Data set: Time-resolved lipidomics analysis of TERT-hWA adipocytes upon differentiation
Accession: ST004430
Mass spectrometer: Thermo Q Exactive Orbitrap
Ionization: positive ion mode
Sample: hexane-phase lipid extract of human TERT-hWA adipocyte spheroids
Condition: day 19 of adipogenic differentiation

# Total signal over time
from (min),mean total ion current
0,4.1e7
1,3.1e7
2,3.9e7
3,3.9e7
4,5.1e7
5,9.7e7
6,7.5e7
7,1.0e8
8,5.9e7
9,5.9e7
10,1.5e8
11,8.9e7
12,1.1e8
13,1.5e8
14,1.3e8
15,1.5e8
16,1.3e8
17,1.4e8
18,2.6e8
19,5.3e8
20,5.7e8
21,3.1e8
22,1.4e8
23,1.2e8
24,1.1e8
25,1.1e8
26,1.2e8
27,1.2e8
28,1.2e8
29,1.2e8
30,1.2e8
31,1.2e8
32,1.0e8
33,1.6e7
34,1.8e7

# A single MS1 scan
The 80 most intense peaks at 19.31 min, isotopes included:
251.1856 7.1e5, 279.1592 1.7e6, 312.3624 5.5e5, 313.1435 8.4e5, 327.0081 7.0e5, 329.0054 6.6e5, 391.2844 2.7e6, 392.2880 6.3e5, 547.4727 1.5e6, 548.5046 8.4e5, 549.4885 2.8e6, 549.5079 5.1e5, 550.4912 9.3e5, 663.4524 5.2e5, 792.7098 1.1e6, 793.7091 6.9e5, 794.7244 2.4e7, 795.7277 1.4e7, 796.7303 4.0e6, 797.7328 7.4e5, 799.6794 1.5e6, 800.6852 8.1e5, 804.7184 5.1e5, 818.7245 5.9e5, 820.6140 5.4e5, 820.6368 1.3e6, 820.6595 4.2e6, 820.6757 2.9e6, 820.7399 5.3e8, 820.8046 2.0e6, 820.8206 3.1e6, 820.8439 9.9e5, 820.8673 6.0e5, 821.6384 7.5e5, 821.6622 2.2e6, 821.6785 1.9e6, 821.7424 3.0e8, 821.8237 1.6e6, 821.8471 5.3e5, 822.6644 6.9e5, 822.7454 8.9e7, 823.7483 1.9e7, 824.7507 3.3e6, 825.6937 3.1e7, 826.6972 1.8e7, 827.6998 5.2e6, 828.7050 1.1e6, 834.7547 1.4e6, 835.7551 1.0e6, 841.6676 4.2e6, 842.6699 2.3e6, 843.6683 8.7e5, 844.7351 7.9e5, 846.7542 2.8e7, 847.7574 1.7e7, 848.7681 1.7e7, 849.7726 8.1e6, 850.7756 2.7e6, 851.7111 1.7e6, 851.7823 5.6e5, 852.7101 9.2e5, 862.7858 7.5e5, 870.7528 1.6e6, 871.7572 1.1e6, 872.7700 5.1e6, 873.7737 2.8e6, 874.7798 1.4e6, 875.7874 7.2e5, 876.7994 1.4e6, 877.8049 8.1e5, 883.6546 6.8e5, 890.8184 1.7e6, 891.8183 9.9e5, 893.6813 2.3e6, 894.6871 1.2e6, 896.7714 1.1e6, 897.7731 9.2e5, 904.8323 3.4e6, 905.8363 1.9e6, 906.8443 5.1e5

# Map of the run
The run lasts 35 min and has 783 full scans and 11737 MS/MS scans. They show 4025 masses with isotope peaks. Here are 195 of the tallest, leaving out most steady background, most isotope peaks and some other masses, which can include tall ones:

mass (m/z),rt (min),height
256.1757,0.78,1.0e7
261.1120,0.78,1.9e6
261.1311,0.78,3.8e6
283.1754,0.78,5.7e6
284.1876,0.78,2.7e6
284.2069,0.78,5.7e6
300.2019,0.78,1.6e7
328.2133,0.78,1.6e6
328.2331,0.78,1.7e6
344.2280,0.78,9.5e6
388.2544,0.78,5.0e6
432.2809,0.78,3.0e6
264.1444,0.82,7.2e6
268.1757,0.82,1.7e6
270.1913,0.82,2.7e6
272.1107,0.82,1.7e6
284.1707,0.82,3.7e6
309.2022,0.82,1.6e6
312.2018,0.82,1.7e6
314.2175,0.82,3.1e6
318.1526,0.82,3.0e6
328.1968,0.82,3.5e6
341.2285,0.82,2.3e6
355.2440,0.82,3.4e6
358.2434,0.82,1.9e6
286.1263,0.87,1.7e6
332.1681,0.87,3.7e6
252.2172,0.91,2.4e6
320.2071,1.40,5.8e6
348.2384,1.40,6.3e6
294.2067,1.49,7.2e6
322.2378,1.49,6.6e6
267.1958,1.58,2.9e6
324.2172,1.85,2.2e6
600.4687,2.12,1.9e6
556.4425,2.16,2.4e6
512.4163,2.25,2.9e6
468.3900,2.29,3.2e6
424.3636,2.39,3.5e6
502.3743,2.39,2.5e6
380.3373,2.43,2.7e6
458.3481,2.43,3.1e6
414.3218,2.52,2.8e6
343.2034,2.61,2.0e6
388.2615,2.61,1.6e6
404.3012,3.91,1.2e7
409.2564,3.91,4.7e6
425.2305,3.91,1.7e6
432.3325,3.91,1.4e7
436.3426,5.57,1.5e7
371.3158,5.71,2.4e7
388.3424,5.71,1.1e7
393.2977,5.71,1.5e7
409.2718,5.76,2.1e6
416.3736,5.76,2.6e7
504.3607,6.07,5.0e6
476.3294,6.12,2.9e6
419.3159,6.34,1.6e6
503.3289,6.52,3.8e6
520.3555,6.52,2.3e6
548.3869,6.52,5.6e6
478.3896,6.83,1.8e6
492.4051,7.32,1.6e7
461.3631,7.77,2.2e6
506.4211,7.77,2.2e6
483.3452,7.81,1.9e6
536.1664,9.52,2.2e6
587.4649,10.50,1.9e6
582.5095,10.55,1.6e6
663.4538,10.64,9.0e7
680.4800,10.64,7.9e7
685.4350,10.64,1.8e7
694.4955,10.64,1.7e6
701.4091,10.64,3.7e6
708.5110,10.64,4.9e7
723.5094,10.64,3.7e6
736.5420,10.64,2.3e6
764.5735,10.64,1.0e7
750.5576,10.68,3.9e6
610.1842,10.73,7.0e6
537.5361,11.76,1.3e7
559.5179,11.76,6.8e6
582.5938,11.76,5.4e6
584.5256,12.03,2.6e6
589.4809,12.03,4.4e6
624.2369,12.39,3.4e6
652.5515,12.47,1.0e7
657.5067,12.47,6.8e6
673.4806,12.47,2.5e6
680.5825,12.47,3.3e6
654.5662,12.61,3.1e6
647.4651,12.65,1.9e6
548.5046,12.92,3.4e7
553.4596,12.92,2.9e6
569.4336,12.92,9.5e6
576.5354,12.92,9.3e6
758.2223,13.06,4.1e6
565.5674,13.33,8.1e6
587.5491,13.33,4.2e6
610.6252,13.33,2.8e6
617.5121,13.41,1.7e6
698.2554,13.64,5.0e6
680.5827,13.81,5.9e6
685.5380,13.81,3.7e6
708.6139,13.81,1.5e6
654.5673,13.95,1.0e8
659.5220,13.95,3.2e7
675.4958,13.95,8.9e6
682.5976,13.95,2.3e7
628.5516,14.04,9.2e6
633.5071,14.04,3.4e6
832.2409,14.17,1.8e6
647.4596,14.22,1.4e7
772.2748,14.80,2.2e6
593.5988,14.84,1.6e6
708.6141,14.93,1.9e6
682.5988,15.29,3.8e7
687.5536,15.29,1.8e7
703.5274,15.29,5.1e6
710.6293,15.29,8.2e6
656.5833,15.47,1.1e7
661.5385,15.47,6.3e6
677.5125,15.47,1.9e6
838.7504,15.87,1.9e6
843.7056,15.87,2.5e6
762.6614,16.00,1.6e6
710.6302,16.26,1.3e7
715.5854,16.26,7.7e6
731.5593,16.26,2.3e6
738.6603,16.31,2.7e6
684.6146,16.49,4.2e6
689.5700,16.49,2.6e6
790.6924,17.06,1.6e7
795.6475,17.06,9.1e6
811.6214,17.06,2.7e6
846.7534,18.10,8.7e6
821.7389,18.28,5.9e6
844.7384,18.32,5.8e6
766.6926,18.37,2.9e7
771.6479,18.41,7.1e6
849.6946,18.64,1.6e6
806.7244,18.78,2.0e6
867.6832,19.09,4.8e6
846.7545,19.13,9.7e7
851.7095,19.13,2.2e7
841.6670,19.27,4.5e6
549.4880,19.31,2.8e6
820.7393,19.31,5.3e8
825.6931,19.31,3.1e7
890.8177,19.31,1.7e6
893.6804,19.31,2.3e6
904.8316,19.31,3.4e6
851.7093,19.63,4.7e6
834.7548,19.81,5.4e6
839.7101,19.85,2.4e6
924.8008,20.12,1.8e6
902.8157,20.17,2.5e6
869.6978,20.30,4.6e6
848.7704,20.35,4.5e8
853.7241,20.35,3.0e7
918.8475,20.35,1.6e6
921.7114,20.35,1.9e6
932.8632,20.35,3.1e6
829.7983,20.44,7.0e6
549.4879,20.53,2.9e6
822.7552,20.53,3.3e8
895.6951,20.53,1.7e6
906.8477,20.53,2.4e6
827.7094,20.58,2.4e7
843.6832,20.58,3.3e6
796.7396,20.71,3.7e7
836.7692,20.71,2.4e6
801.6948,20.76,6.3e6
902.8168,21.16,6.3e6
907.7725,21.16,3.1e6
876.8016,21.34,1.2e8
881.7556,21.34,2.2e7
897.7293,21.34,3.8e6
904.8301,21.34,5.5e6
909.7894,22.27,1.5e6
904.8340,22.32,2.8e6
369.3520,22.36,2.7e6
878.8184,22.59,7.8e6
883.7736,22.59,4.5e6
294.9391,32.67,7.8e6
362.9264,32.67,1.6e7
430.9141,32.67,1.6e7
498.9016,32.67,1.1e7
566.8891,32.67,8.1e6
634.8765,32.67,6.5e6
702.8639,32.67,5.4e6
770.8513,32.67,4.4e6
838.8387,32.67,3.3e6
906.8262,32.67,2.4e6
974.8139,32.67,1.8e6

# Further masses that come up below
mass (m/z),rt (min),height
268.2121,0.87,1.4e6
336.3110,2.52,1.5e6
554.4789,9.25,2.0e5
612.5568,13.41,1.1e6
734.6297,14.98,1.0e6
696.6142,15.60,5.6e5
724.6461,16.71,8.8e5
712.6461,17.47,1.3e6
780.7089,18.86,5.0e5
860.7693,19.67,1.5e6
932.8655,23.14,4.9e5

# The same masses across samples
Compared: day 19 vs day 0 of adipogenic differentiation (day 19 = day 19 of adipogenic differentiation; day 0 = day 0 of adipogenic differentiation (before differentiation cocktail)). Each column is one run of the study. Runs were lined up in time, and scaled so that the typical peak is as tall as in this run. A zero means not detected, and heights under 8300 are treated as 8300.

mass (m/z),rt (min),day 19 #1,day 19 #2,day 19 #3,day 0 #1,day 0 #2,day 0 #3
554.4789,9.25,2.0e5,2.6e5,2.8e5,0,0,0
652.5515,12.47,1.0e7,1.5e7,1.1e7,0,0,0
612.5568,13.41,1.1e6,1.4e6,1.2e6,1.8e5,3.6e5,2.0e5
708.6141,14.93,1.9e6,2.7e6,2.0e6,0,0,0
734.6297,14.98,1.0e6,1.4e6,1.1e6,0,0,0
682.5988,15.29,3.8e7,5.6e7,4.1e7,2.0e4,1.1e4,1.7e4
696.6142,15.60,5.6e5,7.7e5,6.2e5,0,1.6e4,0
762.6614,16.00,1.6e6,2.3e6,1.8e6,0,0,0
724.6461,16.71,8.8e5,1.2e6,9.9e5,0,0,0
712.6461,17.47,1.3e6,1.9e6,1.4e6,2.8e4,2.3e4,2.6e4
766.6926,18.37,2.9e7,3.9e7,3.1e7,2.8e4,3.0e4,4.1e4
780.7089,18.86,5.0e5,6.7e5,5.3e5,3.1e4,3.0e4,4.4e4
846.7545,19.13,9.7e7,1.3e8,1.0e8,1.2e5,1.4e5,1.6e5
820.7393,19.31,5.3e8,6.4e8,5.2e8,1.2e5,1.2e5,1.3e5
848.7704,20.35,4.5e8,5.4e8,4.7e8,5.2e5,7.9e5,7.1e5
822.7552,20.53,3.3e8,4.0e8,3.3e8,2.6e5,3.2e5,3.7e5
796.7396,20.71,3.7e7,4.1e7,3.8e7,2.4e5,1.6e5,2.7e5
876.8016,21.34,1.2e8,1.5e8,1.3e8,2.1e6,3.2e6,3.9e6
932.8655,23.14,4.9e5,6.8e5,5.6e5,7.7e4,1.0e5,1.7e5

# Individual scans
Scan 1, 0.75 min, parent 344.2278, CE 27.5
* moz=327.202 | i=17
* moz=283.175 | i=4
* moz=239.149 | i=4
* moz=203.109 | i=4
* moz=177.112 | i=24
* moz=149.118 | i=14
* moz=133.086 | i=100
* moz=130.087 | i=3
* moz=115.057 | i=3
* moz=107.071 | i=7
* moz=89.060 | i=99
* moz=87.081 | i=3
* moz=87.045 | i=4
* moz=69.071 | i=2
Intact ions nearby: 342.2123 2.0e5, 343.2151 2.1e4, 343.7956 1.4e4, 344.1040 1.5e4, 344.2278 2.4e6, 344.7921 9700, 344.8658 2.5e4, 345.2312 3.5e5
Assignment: heptaethylene glycol, OCCOCCOCCOCCOCCOCCOCCO; C14H30O8, [M+NH4]+. No standard was run. Estimated probability 0.94. Likely class: Organooxygen compounds.
Ranked candidates for C14H30O8 [M+NH4]+:
heptaethylene glycol, OCCOCCOCCOCCOCCOCCOCCO: 94%
something else: 6%

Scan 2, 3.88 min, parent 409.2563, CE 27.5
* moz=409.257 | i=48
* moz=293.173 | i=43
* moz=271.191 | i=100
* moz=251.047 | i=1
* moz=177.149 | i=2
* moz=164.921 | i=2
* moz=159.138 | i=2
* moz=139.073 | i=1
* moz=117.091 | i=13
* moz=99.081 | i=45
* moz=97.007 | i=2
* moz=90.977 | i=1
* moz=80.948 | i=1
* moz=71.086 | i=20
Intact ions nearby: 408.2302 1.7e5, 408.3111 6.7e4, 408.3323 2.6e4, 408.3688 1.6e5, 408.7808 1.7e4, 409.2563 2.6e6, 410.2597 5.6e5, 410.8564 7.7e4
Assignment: Likely Tricaproin (C6:0), CCCCCC(=O)OCC(COC(=O)CCCCC)OC(=O)CCCCC (C21H38O6, [M+Na]+). Estimated probability 0.71. Likely class: Glycerolipids.
Ranked candidates for C21H38O6 [M+Na]+:
Tricaproin (C6:0), CCCCCC(=O)OCC(COC(=O)CCCCC)OC(=O)CCCCC: 71%
2,3-bis(2-methylpentanoyloxy)propyl 2-methylpentanoate, CCCC(C)C(=O)OCC(COC(=O)C(C)CCC)OC(=O)C(C)CCC: 4%
2,3-bis(2-ethylbutanoyloxy)propyl 2-ethylbutanoate, CCC(CC)C(=O)OCC(COC(=O)C(CC)CC)OC(=O)C(CC)CC: 4%
something else: 21%

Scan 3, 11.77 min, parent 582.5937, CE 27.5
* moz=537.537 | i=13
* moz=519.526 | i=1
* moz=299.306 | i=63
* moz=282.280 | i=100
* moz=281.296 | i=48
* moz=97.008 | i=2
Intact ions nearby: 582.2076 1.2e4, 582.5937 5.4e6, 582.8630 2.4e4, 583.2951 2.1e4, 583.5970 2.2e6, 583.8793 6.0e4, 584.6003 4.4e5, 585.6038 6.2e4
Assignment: Neutral losses: C2H7N to 537.537. Tentatively N-[2-(hexadecanoylamino)ethyl]octadecanamide, CCCCCCCCCCCCCCCCCC(=O)NCCNC(=O)CCCCCCCCCCCCCCC or a related isomer (C36H72N2O2, [M+NH4]+). Estimated probability 0.65.

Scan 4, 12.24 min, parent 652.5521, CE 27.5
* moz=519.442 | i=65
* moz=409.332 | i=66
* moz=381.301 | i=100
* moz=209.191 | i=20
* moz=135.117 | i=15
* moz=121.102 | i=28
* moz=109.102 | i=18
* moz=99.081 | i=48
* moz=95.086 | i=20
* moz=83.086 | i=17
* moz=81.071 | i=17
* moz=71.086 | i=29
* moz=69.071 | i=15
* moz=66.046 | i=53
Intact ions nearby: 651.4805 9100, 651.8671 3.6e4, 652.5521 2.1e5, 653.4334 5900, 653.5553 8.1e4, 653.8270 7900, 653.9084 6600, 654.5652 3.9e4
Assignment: triacylglycerol; TG 36:2; C39H70O6; [M+NH4]+.

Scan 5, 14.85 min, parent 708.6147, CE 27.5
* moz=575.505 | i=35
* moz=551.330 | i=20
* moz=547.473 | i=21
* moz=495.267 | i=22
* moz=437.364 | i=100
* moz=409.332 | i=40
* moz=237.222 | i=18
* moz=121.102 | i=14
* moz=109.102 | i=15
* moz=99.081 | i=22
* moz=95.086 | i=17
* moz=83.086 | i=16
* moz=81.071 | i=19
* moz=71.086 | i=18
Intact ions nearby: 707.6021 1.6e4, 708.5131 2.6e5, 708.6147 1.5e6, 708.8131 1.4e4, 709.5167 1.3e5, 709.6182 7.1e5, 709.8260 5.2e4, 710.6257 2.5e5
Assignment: Assigned ions: 575.505 C37H67O4+, 437.364 C27H49O4+, 409.332 C25H45O4+, 99.081 C6H11O+. [M+NH4]+ of TG 40:2, C43H78O6 (rule-based lipid annotation).

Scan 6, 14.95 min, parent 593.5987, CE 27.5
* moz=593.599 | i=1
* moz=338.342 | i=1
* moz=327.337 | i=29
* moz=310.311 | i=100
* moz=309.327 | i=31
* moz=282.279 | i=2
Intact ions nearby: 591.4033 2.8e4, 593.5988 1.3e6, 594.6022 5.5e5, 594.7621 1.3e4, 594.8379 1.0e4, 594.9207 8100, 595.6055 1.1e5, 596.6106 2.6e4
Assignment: Peaks explained: 327.337 C20H43N2O+, 310.311 C20H40NO+, 309.327 C20H41N2+. Likely CCCCCCCCCCCCCCCCCC(=O)NCCNC(=O)CCCCCCCCCCCCCCCCC or a close isomer (C38H76N2O2, [M+H]+). Estimated probability 0.75. Likely class: Fatty Acyls.

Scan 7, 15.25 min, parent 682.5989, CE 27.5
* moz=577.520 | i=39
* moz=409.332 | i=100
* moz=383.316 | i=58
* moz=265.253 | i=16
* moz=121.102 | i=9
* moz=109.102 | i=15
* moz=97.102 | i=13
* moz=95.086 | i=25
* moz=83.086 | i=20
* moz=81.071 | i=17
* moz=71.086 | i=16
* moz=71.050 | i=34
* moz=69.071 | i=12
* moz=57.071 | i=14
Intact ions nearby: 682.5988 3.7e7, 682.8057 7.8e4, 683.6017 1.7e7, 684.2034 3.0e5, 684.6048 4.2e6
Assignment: [M+NH4]+ of TG 38:1, C41H76O6 (rule-based lipid annotation).

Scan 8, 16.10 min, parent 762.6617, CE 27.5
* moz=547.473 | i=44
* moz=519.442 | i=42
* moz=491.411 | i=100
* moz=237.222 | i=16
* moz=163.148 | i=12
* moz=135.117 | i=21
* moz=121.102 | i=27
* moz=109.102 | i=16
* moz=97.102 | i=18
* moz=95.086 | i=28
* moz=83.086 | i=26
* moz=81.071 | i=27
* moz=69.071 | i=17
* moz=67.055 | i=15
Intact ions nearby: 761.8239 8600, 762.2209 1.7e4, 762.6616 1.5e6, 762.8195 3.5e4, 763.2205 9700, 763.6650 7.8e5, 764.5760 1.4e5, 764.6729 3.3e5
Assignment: Fragment formulas: 547.473 C35H63O4+, 519.442 C33H59O4+, 491.411 C31H55O4+, 95.086 C7H11+. [M+NH4]+ of TG 44:3, C47H84O6 (rule-based lipid annotation).

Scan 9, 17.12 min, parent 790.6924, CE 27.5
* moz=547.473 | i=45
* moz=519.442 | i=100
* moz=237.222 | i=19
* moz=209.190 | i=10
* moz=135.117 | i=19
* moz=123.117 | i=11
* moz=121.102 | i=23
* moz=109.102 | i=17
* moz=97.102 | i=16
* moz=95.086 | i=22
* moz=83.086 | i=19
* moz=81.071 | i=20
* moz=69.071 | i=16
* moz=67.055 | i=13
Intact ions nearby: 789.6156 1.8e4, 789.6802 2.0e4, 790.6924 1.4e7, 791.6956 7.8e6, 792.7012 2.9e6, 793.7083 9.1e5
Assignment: [M+NH4]+ of TG 46:3, C49H88O6 (rule-based lipid annotation).

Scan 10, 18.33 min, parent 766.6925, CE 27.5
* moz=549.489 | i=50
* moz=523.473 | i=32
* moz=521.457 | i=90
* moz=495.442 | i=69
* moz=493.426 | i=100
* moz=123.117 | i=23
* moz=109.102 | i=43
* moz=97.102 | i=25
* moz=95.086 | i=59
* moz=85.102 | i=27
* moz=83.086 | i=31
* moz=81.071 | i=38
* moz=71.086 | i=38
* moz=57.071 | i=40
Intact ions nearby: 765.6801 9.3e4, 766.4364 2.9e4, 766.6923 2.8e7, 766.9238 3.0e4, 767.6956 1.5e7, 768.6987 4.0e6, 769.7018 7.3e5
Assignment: Lipid: TG 44:1 (C47H88O6, [M+NH4]+). Only the total of carbons and double bonds is known.

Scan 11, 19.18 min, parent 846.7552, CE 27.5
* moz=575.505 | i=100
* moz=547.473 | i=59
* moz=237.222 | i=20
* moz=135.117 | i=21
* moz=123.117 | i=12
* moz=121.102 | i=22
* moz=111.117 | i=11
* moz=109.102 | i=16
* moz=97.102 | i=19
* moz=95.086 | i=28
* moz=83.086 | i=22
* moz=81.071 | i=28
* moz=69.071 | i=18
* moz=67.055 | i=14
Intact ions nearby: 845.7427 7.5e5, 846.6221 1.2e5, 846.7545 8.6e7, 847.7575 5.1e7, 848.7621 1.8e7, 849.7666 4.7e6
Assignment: Lipid: TG 50:3 (C53H96O6, [M+NH4]+).

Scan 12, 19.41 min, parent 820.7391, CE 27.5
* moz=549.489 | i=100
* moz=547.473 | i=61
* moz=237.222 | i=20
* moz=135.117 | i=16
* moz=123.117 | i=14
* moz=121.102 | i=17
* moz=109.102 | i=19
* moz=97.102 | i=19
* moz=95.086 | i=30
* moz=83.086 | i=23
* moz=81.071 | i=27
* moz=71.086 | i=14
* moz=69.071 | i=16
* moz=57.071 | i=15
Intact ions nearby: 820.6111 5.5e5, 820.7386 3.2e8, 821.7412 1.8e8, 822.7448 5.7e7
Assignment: Level 3: TG 48:2 | C51H94O6 | [M+NH4]+. Sum composition; the individual chains are not resolved.

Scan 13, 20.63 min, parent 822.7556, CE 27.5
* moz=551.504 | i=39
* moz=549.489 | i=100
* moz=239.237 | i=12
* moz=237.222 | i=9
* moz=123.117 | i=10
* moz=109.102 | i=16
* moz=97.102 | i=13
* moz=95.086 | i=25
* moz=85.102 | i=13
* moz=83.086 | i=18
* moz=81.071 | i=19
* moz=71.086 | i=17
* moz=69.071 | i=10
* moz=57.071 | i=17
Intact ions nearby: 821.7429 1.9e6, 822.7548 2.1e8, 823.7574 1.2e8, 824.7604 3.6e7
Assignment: Fragment formulas: 551.504 C35H67O4+, 549.489 C35H65O4+, 95.086 C7H11+, 83.086 C6H11+, 81.071 C6H9+, 57.071 C4H9+. Level 3: TG 48:1 | C51H96O6 | [M+NH4]+.

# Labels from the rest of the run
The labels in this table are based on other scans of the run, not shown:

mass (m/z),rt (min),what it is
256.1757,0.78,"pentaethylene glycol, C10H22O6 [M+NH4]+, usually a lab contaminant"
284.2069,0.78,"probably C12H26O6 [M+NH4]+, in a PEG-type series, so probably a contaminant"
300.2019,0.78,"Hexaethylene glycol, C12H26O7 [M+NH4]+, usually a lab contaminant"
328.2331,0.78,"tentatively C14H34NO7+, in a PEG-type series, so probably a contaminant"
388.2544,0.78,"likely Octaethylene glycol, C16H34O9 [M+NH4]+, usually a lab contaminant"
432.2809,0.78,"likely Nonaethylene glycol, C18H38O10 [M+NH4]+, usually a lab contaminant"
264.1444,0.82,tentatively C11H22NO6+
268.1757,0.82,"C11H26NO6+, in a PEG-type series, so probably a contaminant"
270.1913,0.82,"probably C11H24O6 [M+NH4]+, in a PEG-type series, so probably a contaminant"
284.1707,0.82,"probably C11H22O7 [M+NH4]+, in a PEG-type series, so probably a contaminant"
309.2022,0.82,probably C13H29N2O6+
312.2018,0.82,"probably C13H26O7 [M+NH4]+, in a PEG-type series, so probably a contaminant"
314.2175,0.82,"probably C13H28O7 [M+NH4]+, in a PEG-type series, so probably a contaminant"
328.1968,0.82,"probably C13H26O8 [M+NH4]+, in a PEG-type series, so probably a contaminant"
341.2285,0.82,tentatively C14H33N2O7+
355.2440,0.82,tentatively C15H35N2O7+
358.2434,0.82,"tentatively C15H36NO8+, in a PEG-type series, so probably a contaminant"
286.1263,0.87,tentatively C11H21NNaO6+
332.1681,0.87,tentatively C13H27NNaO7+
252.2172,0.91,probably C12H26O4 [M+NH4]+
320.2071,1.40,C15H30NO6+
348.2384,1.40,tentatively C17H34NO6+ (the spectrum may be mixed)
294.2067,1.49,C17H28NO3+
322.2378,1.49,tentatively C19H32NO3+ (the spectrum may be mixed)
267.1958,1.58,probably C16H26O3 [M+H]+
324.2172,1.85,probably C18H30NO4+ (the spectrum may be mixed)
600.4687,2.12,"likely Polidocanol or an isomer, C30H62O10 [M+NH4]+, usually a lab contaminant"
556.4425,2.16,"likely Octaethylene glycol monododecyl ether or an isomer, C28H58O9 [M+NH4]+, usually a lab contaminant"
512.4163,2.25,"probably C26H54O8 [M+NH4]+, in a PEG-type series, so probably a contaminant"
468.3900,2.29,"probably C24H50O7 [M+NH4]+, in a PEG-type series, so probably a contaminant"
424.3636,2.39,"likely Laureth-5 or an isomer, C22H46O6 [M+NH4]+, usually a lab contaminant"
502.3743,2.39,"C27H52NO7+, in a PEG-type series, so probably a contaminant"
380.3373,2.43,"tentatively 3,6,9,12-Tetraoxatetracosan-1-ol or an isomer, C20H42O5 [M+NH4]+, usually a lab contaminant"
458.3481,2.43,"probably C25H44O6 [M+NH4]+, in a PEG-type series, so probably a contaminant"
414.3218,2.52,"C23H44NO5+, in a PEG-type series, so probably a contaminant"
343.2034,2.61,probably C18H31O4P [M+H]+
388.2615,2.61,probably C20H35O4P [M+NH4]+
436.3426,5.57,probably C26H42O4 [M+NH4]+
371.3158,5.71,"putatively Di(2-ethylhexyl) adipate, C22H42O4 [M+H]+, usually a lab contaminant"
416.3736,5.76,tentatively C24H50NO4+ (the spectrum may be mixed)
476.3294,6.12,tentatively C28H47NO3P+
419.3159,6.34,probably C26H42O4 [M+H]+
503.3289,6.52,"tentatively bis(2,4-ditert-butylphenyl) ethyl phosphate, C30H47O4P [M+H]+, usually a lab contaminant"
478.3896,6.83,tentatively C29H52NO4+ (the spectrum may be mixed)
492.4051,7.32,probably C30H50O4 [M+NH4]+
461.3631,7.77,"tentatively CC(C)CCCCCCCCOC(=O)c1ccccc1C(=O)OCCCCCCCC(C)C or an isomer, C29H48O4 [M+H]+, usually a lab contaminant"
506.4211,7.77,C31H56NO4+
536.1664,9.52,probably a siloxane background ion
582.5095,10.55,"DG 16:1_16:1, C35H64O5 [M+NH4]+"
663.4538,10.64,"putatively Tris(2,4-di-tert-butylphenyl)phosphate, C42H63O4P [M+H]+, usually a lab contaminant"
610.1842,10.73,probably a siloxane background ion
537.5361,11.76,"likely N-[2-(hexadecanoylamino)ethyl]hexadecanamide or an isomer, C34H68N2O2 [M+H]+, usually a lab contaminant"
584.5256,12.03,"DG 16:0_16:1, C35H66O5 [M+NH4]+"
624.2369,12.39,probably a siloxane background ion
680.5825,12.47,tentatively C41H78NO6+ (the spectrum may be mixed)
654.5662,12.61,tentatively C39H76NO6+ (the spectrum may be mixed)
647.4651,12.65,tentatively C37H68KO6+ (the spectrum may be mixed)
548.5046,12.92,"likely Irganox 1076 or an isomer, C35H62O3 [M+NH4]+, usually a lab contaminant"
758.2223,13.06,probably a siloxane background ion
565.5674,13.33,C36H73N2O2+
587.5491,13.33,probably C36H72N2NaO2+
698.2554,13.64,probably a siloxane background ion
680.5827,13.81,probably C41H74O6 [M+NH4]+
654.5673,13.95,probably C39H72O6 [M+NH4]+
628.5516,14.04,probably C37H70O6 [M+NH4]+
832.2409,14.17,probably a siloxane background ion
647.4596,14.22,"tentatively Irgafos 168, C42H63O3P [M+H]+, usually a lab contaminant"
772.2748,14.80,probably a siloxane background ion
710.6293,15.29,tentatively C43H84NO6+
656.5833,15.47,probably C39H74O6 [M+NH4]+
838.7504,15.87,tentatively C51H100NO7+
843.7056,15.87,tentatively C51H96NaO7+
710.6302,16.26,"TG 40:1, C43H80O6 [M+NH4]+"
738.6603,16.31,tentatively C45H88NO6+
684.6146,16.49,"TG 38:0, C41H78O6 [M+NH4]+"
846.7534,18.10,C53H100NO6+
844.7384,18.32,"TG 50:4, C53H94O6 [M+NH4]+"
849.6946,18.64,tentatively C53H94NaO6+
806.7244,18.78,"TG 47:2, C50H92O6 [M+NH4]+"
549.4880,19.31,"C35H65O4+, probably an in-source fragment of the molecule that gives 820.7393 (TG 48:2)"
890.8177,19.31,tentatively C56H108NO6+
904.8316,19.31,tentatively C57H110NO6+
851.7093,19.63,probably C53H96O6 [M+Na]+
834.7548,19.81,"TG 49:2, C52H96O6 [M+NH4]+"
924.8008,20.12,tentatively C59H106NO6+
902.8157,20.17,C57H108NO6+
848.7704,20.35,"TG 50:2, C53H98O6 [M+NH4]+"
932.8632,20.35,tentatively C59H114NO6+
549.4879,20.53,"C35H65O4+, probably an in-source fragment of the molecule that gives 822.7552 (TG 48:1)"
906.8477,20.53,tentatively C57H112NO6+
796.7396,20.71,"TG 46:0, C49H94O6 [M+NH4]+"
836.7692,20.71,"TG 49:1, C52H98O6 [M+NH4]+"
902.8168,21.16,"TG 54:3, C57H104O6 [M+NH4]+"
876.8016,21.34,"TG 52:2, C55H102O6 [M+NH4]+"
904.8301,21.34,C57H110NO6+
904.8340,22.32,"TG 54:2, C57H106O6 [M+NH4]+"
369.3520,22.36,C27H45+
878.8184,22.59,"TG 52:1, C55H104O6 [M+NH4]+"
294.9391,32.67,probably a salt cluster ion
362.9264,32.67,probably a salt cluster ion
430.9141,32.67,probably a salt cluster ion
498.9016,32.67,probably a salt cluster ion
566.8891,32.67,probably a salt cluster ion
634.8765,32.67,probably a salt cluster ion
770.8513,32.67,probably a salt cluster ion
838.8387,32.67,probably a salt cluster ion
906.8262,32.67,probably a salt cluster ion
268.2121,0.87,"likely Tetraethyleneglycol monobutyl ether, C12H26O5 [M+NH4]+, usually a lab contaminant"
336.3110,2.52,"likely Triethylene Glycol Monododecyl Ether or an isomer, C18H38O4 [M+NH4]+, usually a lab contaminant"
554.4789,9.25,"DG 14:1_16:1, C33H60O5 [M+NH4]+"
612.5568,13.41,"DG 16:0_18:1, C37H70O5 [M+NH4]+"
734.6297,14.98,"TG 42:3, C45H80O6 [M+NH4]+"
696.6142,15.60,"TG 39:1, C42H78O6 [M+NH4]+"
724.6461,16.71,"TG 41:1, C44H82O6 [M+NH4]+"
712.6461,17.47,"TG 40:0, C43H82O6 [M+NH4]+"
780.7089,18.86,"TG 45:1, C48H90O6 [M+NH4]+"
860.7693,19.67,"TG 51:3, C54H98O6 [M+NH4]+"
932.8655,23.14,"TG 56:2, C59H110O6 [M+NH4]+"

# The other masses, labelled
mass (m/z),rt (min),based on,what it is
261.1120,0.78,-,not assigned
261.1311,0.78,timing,"probably [M+Na]+ of the molecule that gives 256.1757 (pentaethylene glycol), usually a lab contaminant"
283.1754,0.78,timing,"probably [M+H]+ of the molecule that gives 300.2019 (Hexaethylene glycol), usually a lab contaminant"
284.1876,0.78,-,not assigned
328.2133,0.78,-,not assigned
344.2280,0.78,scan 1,"heptaethylene glycol, C14H30O8 [M+NH4]+, usually a lab contaminant"
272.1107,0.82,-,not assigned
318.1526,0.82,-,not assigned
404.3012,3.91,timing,"probably [M+NH4]+ of the molecule that gives 409.2564 (likely Tricaproin (C6:0)), often an added standard"
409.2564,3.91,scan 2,"likely Tricaproin (C6:0), C21H38O6 [M+Na]+, often an added standard"
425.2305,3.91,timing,"probably [M+K]+ of the molecule that gives 409.2564 (likely Tricaproin (C6:0)), often an added standard"
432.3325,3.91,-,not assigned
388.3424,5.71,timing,"probably [M+NH4]+ of the molecule that gives 371.3158 (putatively Di(2-ethylhexyl) adipate), usually a lab contaminant"
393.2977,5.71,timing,"probably [M+Na]+ of the molecule that gives 371.3158 (putatively Di(2-ethylhexyl) adipate), usually a lab contaminant"
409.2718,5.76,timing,"probably [M+K]+ of the molecule that gives 371.3158 (putatively Di(2-ethylhexyl) adipate), usually a lab contaminant"
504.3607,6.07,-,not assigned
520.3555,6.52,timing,"probably [M+NH4]+ of the molecule that gives 503.3289 (tentatively bis(2,4-ditert-butylphenyl) ethyl phosphate), usually a lab contaminant"
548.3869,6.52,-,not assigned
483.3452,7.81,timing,"probably [M+Na]+ of the molecule that gives 461.3631 (C29H48O4), usually a lab contaminant"
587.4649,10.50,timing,probably [M+Na]+ of the molecule that gives 582.5095 (DG 16:1_16:1)
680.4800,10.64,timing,"probably [M+NH4]+ of the molecule that gives 663.4538 (putatively Tris(2,4-di-tert-butylphenyl)phosphate), usually a lab contaminant"
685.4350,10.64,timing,"probably [M+Na]+ of the molecule that gives 663.4538 (putatively Tris(2,4-di-tert-butylphenyl)phosphate), usually a lab contaminant"
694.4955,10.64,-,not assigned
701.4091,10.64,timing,"probably [M+K]+ of the molecule that gives 663.4538 (putatively Tris(2,4-di-tert-butylphenyl)phosphate), usually a lab contaminant"
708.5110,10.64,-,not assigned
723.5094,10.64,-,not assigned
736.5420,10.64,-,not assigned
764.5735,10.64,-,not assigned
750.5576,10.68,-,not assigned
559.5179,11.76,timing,"probably [M+Na]+ of the molecule that gives 537.5361 (likely N-[2-(hexadecanoylamino)ethyl]hexadecanamide or an isomer), usually a lab contaminant"
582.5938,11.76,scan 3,"tentatively N-[2-(hexadecanoylamino)ethyl]octadecanamide or an isomer, C36H72N2O2 [M+NH4]+, usually a lab contaminant"
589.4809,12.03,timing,probably [M+Na]+ of the molecule that gives 584.5256 (DG 16:0_16:1)
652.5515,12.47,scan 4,"TG 36:2, C39H70O6 [M+NH4]+"
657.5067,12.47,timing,probably [M+Na]+ of the molecule that gives 652.5515 (TG 36:2)
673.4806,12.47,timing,probably [M+K]+ of the molecule that gives 652.5515 (TG 36:2)
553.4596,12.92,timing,"probably [M+Na]+ of the molecule that gives 548.5046 (likely Irganox 1076 or an isomer), usually a lab contaminant"
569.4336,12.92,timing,"probably [M+K]+ of the molecule that gives 548.5046 (likely Irganox 1076 or an isomer), usually a lab contaminant"
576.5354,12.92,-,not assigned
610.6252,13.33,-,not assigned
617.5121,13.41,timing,probably [M+Na]+ of the molecule that gives 612.5568 (DG 16:0_18:1)
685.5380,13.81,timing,probably [M+Na]+ of the molecule that gives 680.5827 (C41H74O6)
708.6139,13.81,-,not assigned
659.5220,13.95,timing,probably [M+Na]+ of the molecule that gives 654.5673 (C39H72O6)
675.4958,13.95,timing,probably [M+K]+ of the molecule that gives 654.5673 (C39H72O6)
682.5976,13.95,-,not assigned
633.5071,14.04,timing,probably [M+Na]+ of the molecule that gives 628.5516 (C37H70O6)
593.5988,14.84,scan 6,"likely CCCCCCCCCCCCCCCCCC(=O)NCCNC(=O)CCCCCCCCCCCCCCCCC or an isomer, C38H76N2O2 [M+H]+, usually a lab contaminant"
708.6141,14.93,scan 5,"TG 40:2, C43H78O6 [M+NH4]+"
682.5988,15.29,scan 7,"TG 38:1, C41H76O6 [M+NH4]+"
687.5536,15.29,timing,probably [M+Na]+ of the molecule that gives 682.5988 (TG 38:1)
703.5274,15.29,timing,probably [M+K]+ of the molecule that gives 682.5988 (TG 38:1)
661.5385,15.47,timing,probably [M+Na]+ of the molecule that gives 656.5833 (C39H74O6)
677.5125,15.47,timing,probably [M+K]+ of the molecule that gives 656.5833 (C39H74O6)
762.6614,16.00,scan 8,"TG 44:3, C47H84O6 [M+NH4]+"
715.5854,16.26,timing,probably [M+Na]+ of the molecule that gives 710.6302 (TG 40:1)
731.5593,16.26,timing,probably [M+K]+ of the molecule that gives 710.6302 (TG 40:1)
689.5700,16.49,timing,probably [M+Na]+ of the molecule that gives 684.6146 (TG 38:0)
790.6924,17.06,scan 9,"TG 46:3, C49H88O6 [M+NH4]+"
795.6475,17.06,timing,probably [M+Na]+ of the molecule that gives 790.6924 (TG 46:3)
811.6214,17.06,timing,probably [M+K]+ of the molecule that gives 790.6924 (TG 46:3)
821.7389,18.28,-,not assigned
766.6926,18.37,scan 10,"TG 44:1, C47H88O6 [M+NH4]+"
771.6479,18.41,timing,probably [M+Na]+ of the molecule that gives 766.6926 (TG 44:1)
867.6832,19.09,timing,probably [M+K]+ of the molecule that gives 846.7545 (TG 50:3)
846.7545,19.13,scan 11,"TG 50:3, C53H96O6 [M+NH4]+"
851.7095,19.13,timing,probably [M+Na]+ of the molecule that gives 846.7545 (TG 50:3)
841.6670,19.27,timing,probably [M+K]+ of the molecule that gives 820.7393 (TG 48:2)
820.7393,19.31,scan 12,"TG 48:2, C51H94O6 [M+NH4]+"
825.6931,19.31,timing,probably [M+Na]+ of the molecule that gives 820.7393 (TG 48:2)
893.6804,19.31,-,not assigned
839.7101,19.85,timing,probably [M+Na]+ of the molecule that gives 834.7548 (TG 49:2)
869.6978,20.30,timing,probably [M+K]+ of the molecule that gives 848.7704 (TG 50:2)
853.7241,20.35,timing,probably [M+Na]+ of the molecule that gives 848.7704 (TG 50:2)
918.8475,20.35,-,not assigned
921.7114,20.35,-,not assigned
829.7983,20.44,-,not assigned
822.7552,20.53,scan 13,"TG 48:1, C51H96O6 [M+NH4]+"
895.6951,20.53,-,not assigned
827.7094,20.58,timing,probably [M+Na]+ of the molecule that gives 822.7552 (TG 48:1)
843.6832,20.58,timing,probably [M+K]+ of the molecule that gives 822.7552 (TG 48:1)
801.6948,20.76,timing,probably [M+Na]+ of the molecule that gives 796.7396 (TG 46:0)
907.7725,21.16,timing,probably [M+Na]+ of the molecule that gives 902.8168 (TG 54:3)
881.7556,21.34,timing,probably [M+Na]+ of the molecule that gives 876.8016 (TG 52:2)
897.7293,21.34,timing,probably [M+K]+ of the molecule that gives 876.8016 (TG 52:2)
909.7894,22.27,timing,probably [M+Na]+ of the molecule that gives 904.8340 (TG 54:2)
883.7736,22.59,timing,probably [M+Na]+ of the molecule that gives 878.8184 (TG 52:1)
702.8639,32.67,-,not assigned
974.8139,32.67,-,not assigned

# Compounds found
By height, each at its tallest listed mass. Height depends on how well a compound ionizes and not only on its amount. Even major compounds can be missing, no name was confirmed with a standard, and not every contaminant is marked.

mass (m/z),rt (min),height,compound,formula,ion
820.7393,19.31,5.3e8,TG 48:2,C51H94O6,[M+NH4]+
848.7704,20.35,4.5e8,TG 50:2,C53H98O6,[M+NH4]+
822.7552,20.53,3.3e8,TG 48:1,C51H96O6,[M+NH4]+
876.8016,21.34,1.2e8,TG 52:2,C55H102O6,[M+NH4]+
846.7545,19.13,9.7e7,TG 50:3,C53H96O6,[M+NH4]+
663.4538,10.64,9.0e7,"putatively Tris(2,4-di-tert-butylphenyl)phosphate, usually a lab contaminant",C42H63O4P,[M+H]+
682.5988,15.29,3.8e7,TG 38:1,C41H76O6,[M+NH4]+
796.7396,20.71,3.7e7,TG 46:0,C49H94O6,[M+NH4]+
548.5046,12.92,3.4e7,"likely Irganox 1076 or an isomer, usually a lab contaminant",C35H62O3,[M+NH4]+
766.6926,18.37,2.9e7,TG 44:1,C47H88O6,[M+NH4]+
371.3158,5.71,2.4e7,"putatively Di(2-ethylhexyl) adipate, usually a lab contaminant",C22H42O4,[M+H]+
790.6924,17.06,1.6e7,TG 46:3,C49H88O6,[M+NH4]+
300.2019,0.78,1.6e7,"Hexaethylene glycol, usually a lab contaminant",C12H26O7,[M+NH4]+
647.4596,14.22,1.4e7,"tentatively Irgafos 168, usually a lab contaminant",C42H63O3P,[M+H]+
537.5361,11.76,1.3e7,"likely N-[2-(hexadecanoylamino)ethyl]hexadecanamide or an isomer, usually a lab contaminant",C34H68N2O2,[M+H]+
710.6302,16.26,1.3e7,TG 40:1,C43H80O6,[M+NH4]+
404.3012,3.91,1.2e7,"likely Tricaproin (C6:0), often an added standard",C21H38O6,probably [M+NH4]+
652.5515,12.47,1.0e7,TG 36:2,C39H70O6,[M+NH4]+
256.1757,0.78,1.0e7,"pentaethylene glycol, usually a lab contaminant",C10H22O6,[M+NH4]+
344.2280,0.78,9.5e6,"heptaethylene glycol, usually a lab contaminant",C14H30O8,[M+NH4]+
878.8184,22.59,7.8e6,TG 52:1,C55H104O6,[M+NH4]+
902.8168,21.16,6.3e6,TG 54:3,C57H104O6,[M+NH4]+
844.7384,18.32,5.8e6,TG 50:4,C53H94O6,[M+NH4]+
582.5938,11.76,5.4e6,"tentatively N-[2-(hexadecanoylamino)ethyl]octadecanamide or an isomer, usually a lab contaminant",C36H72N2O2,[M+NH4]+
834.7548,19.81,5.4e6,TG 49:2,C52H96O6,[M+NH4]+
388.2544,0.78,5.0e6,"likely Octaethylene glycol, usually a lab contaminant",C16H34O9,[M+NH4]+
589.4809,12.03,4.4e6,DG 16:0_16:1,C35H66O5,probably [M+Na]+
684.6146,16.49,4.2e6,TG 38:0,C41H78O6,[M+NH4]+
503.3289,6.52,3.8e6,"tentatively bis(2,4-ditert-butylphenyl) ethyl phosphate, usually a lab contaminant",C30H47O4P,[M+H]+
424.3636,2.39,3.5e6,"likely Laureth-5 or an isomer, usually a lab contaminant",C22H46O6,[M+NH4]+
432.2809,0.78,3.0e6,"likely Nonaethylene glycol, usually a lab contaminant",C18H38O10,[M+NH4]+
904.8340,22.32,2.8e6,TG 54:2,C57H106O6,[M+NH4]+
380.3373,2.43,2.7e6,"tentatively 3,6,9,12-Tetraoxatetracosan-1-ol or an isomer, usually a lab contaminant",C20H42O5,[M+NH4]+
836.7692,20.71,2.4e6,TG 49:1,C52H98O6,[M+NH4]+
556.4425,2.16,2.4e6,"likely Octaethylene glycol monododecyl ether or an isomer, usually a lab contaminant",C28H58O9,[M+NH4]+
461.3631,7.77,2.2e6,"tentatively CC(C)CCCCCCCCOC(=O)c1ccccc1C(=O)OCCCCCCCC(C)C or an isomer, usually a lab contaminant",C29H48O4,[M+H]+
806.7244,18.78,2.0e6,TG 47:2,C50H92O6,[M+NH4]+
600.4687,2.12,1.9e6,"likely Polidocanol or an isomer, usually a lab contaminant",C30H62O10,[M+NH4]+
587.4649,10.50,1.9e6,DG 16:1_16:1,C35H64O5,probably [M+Na]+
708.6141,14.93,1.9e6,TG 40:2,C43H78O6,[M+NH4]+
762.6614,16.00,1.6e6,TG 44:3,C47H84O6,[M+NH4]+
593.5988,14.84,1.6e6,"likely CCCCCCCCCCCCCCCCCC(=O)NCCNC(=O)CCCCCCCCCCCCCCCCC or an isomer, usually a lab contaminant",C38H76N2O2,[M+H]+
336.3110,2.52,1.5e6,"likely Triethylene Glycol Monododecyl Ether or an isomer, usually a lab contaminant",C18H38O4,[M+NH4]+
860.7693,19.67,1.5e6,TG 51:3,C54H98O6,[M+NH4]+
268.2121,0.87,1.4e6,"likely Tetraethyleneglycol monobutyl ether, usually a lab contaminant",C12H26O5,[M+NH4]+

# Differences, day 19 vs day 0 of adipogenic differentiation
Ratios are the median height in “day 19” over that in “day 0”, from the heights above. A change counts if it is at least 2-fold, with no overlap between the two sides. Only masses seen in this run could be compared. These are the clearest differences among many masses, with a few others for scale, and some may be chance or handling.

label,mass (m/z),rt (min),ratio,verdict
"TG 48:2, C51H94O6 [M+NH4]+",820.7393,19.31,4400,up in day 19
"TG 38:1, C41H76O6 [M+NH4]+",682.5988,15.29,2400,up in day 19
"TG 36:2, C39H70O6 [M+NH4]+",652.5515,12.47,over 1300,"up in day 19, not detected in day 0"
"TG 44:1, C47H88O6 [M+NH4]+",766.6926,18.37,1000,up in day 19
"TG 48:1, C51H96O6 [M+NH4]+",822.7552,20.53,1000,up in day 19
"TG 50:3, C53H96O6 [M+NH4]+",846.7545,19.13,710,up in day 19
"TG 50:2, C53H98O6 [M+NH4]+",848.7704,20.35,660,up in day 19
"TG 40:2, C43H78O6 [M+NH4]+",708.6141,14.93,over 240,"up in day 19, not detected in day 0"
"TG 44:3, C47H84O6 [M+NH4]+",762.6614,16.00,over 220,"up in day 19, not detected in day 0"
"TG 46:0, C49H94O6 [M+NH4]+",796.7396,20.71,160,up in day 19
"TG 42:3, C45H80O6 [M+NH4]+",734.6297,14.98,over 130,"up in day 19, not detected in day 0"
"TG 41:1, C44H82O6 [M+NH4]+",724.6461,16.71,over 120,"up in day 19, not detected in day 0"
"TG 39:1, C42H78O6 [M+NH4]+",696.6142,15.60,over 75,up in day 19
"TG 40:0, C43H82O6 [M+NH4]+",712.6461,17.47,54,up in day 19
"TG 52:2, C55H102O6 [M+NH4]+",876.8016,21.34,41,up in day 19
"DG 14:1_16:1, C33H60O5 [M+NH4]+",554.4789,9.25,over 31,"up in day 19, not detected in day 0"
"TG 45:1, C48H90O6 [M+NH4]+",780.7089,18.86,17,up in day 19
"DG 16:0_18:1, C37H70O5 [M+NH4]+",612.5568,13.41,6,up in day 19
"TG 56:2, C59H110O6 [M+NH4]+",932.8655,23.14,5.6,up in day 19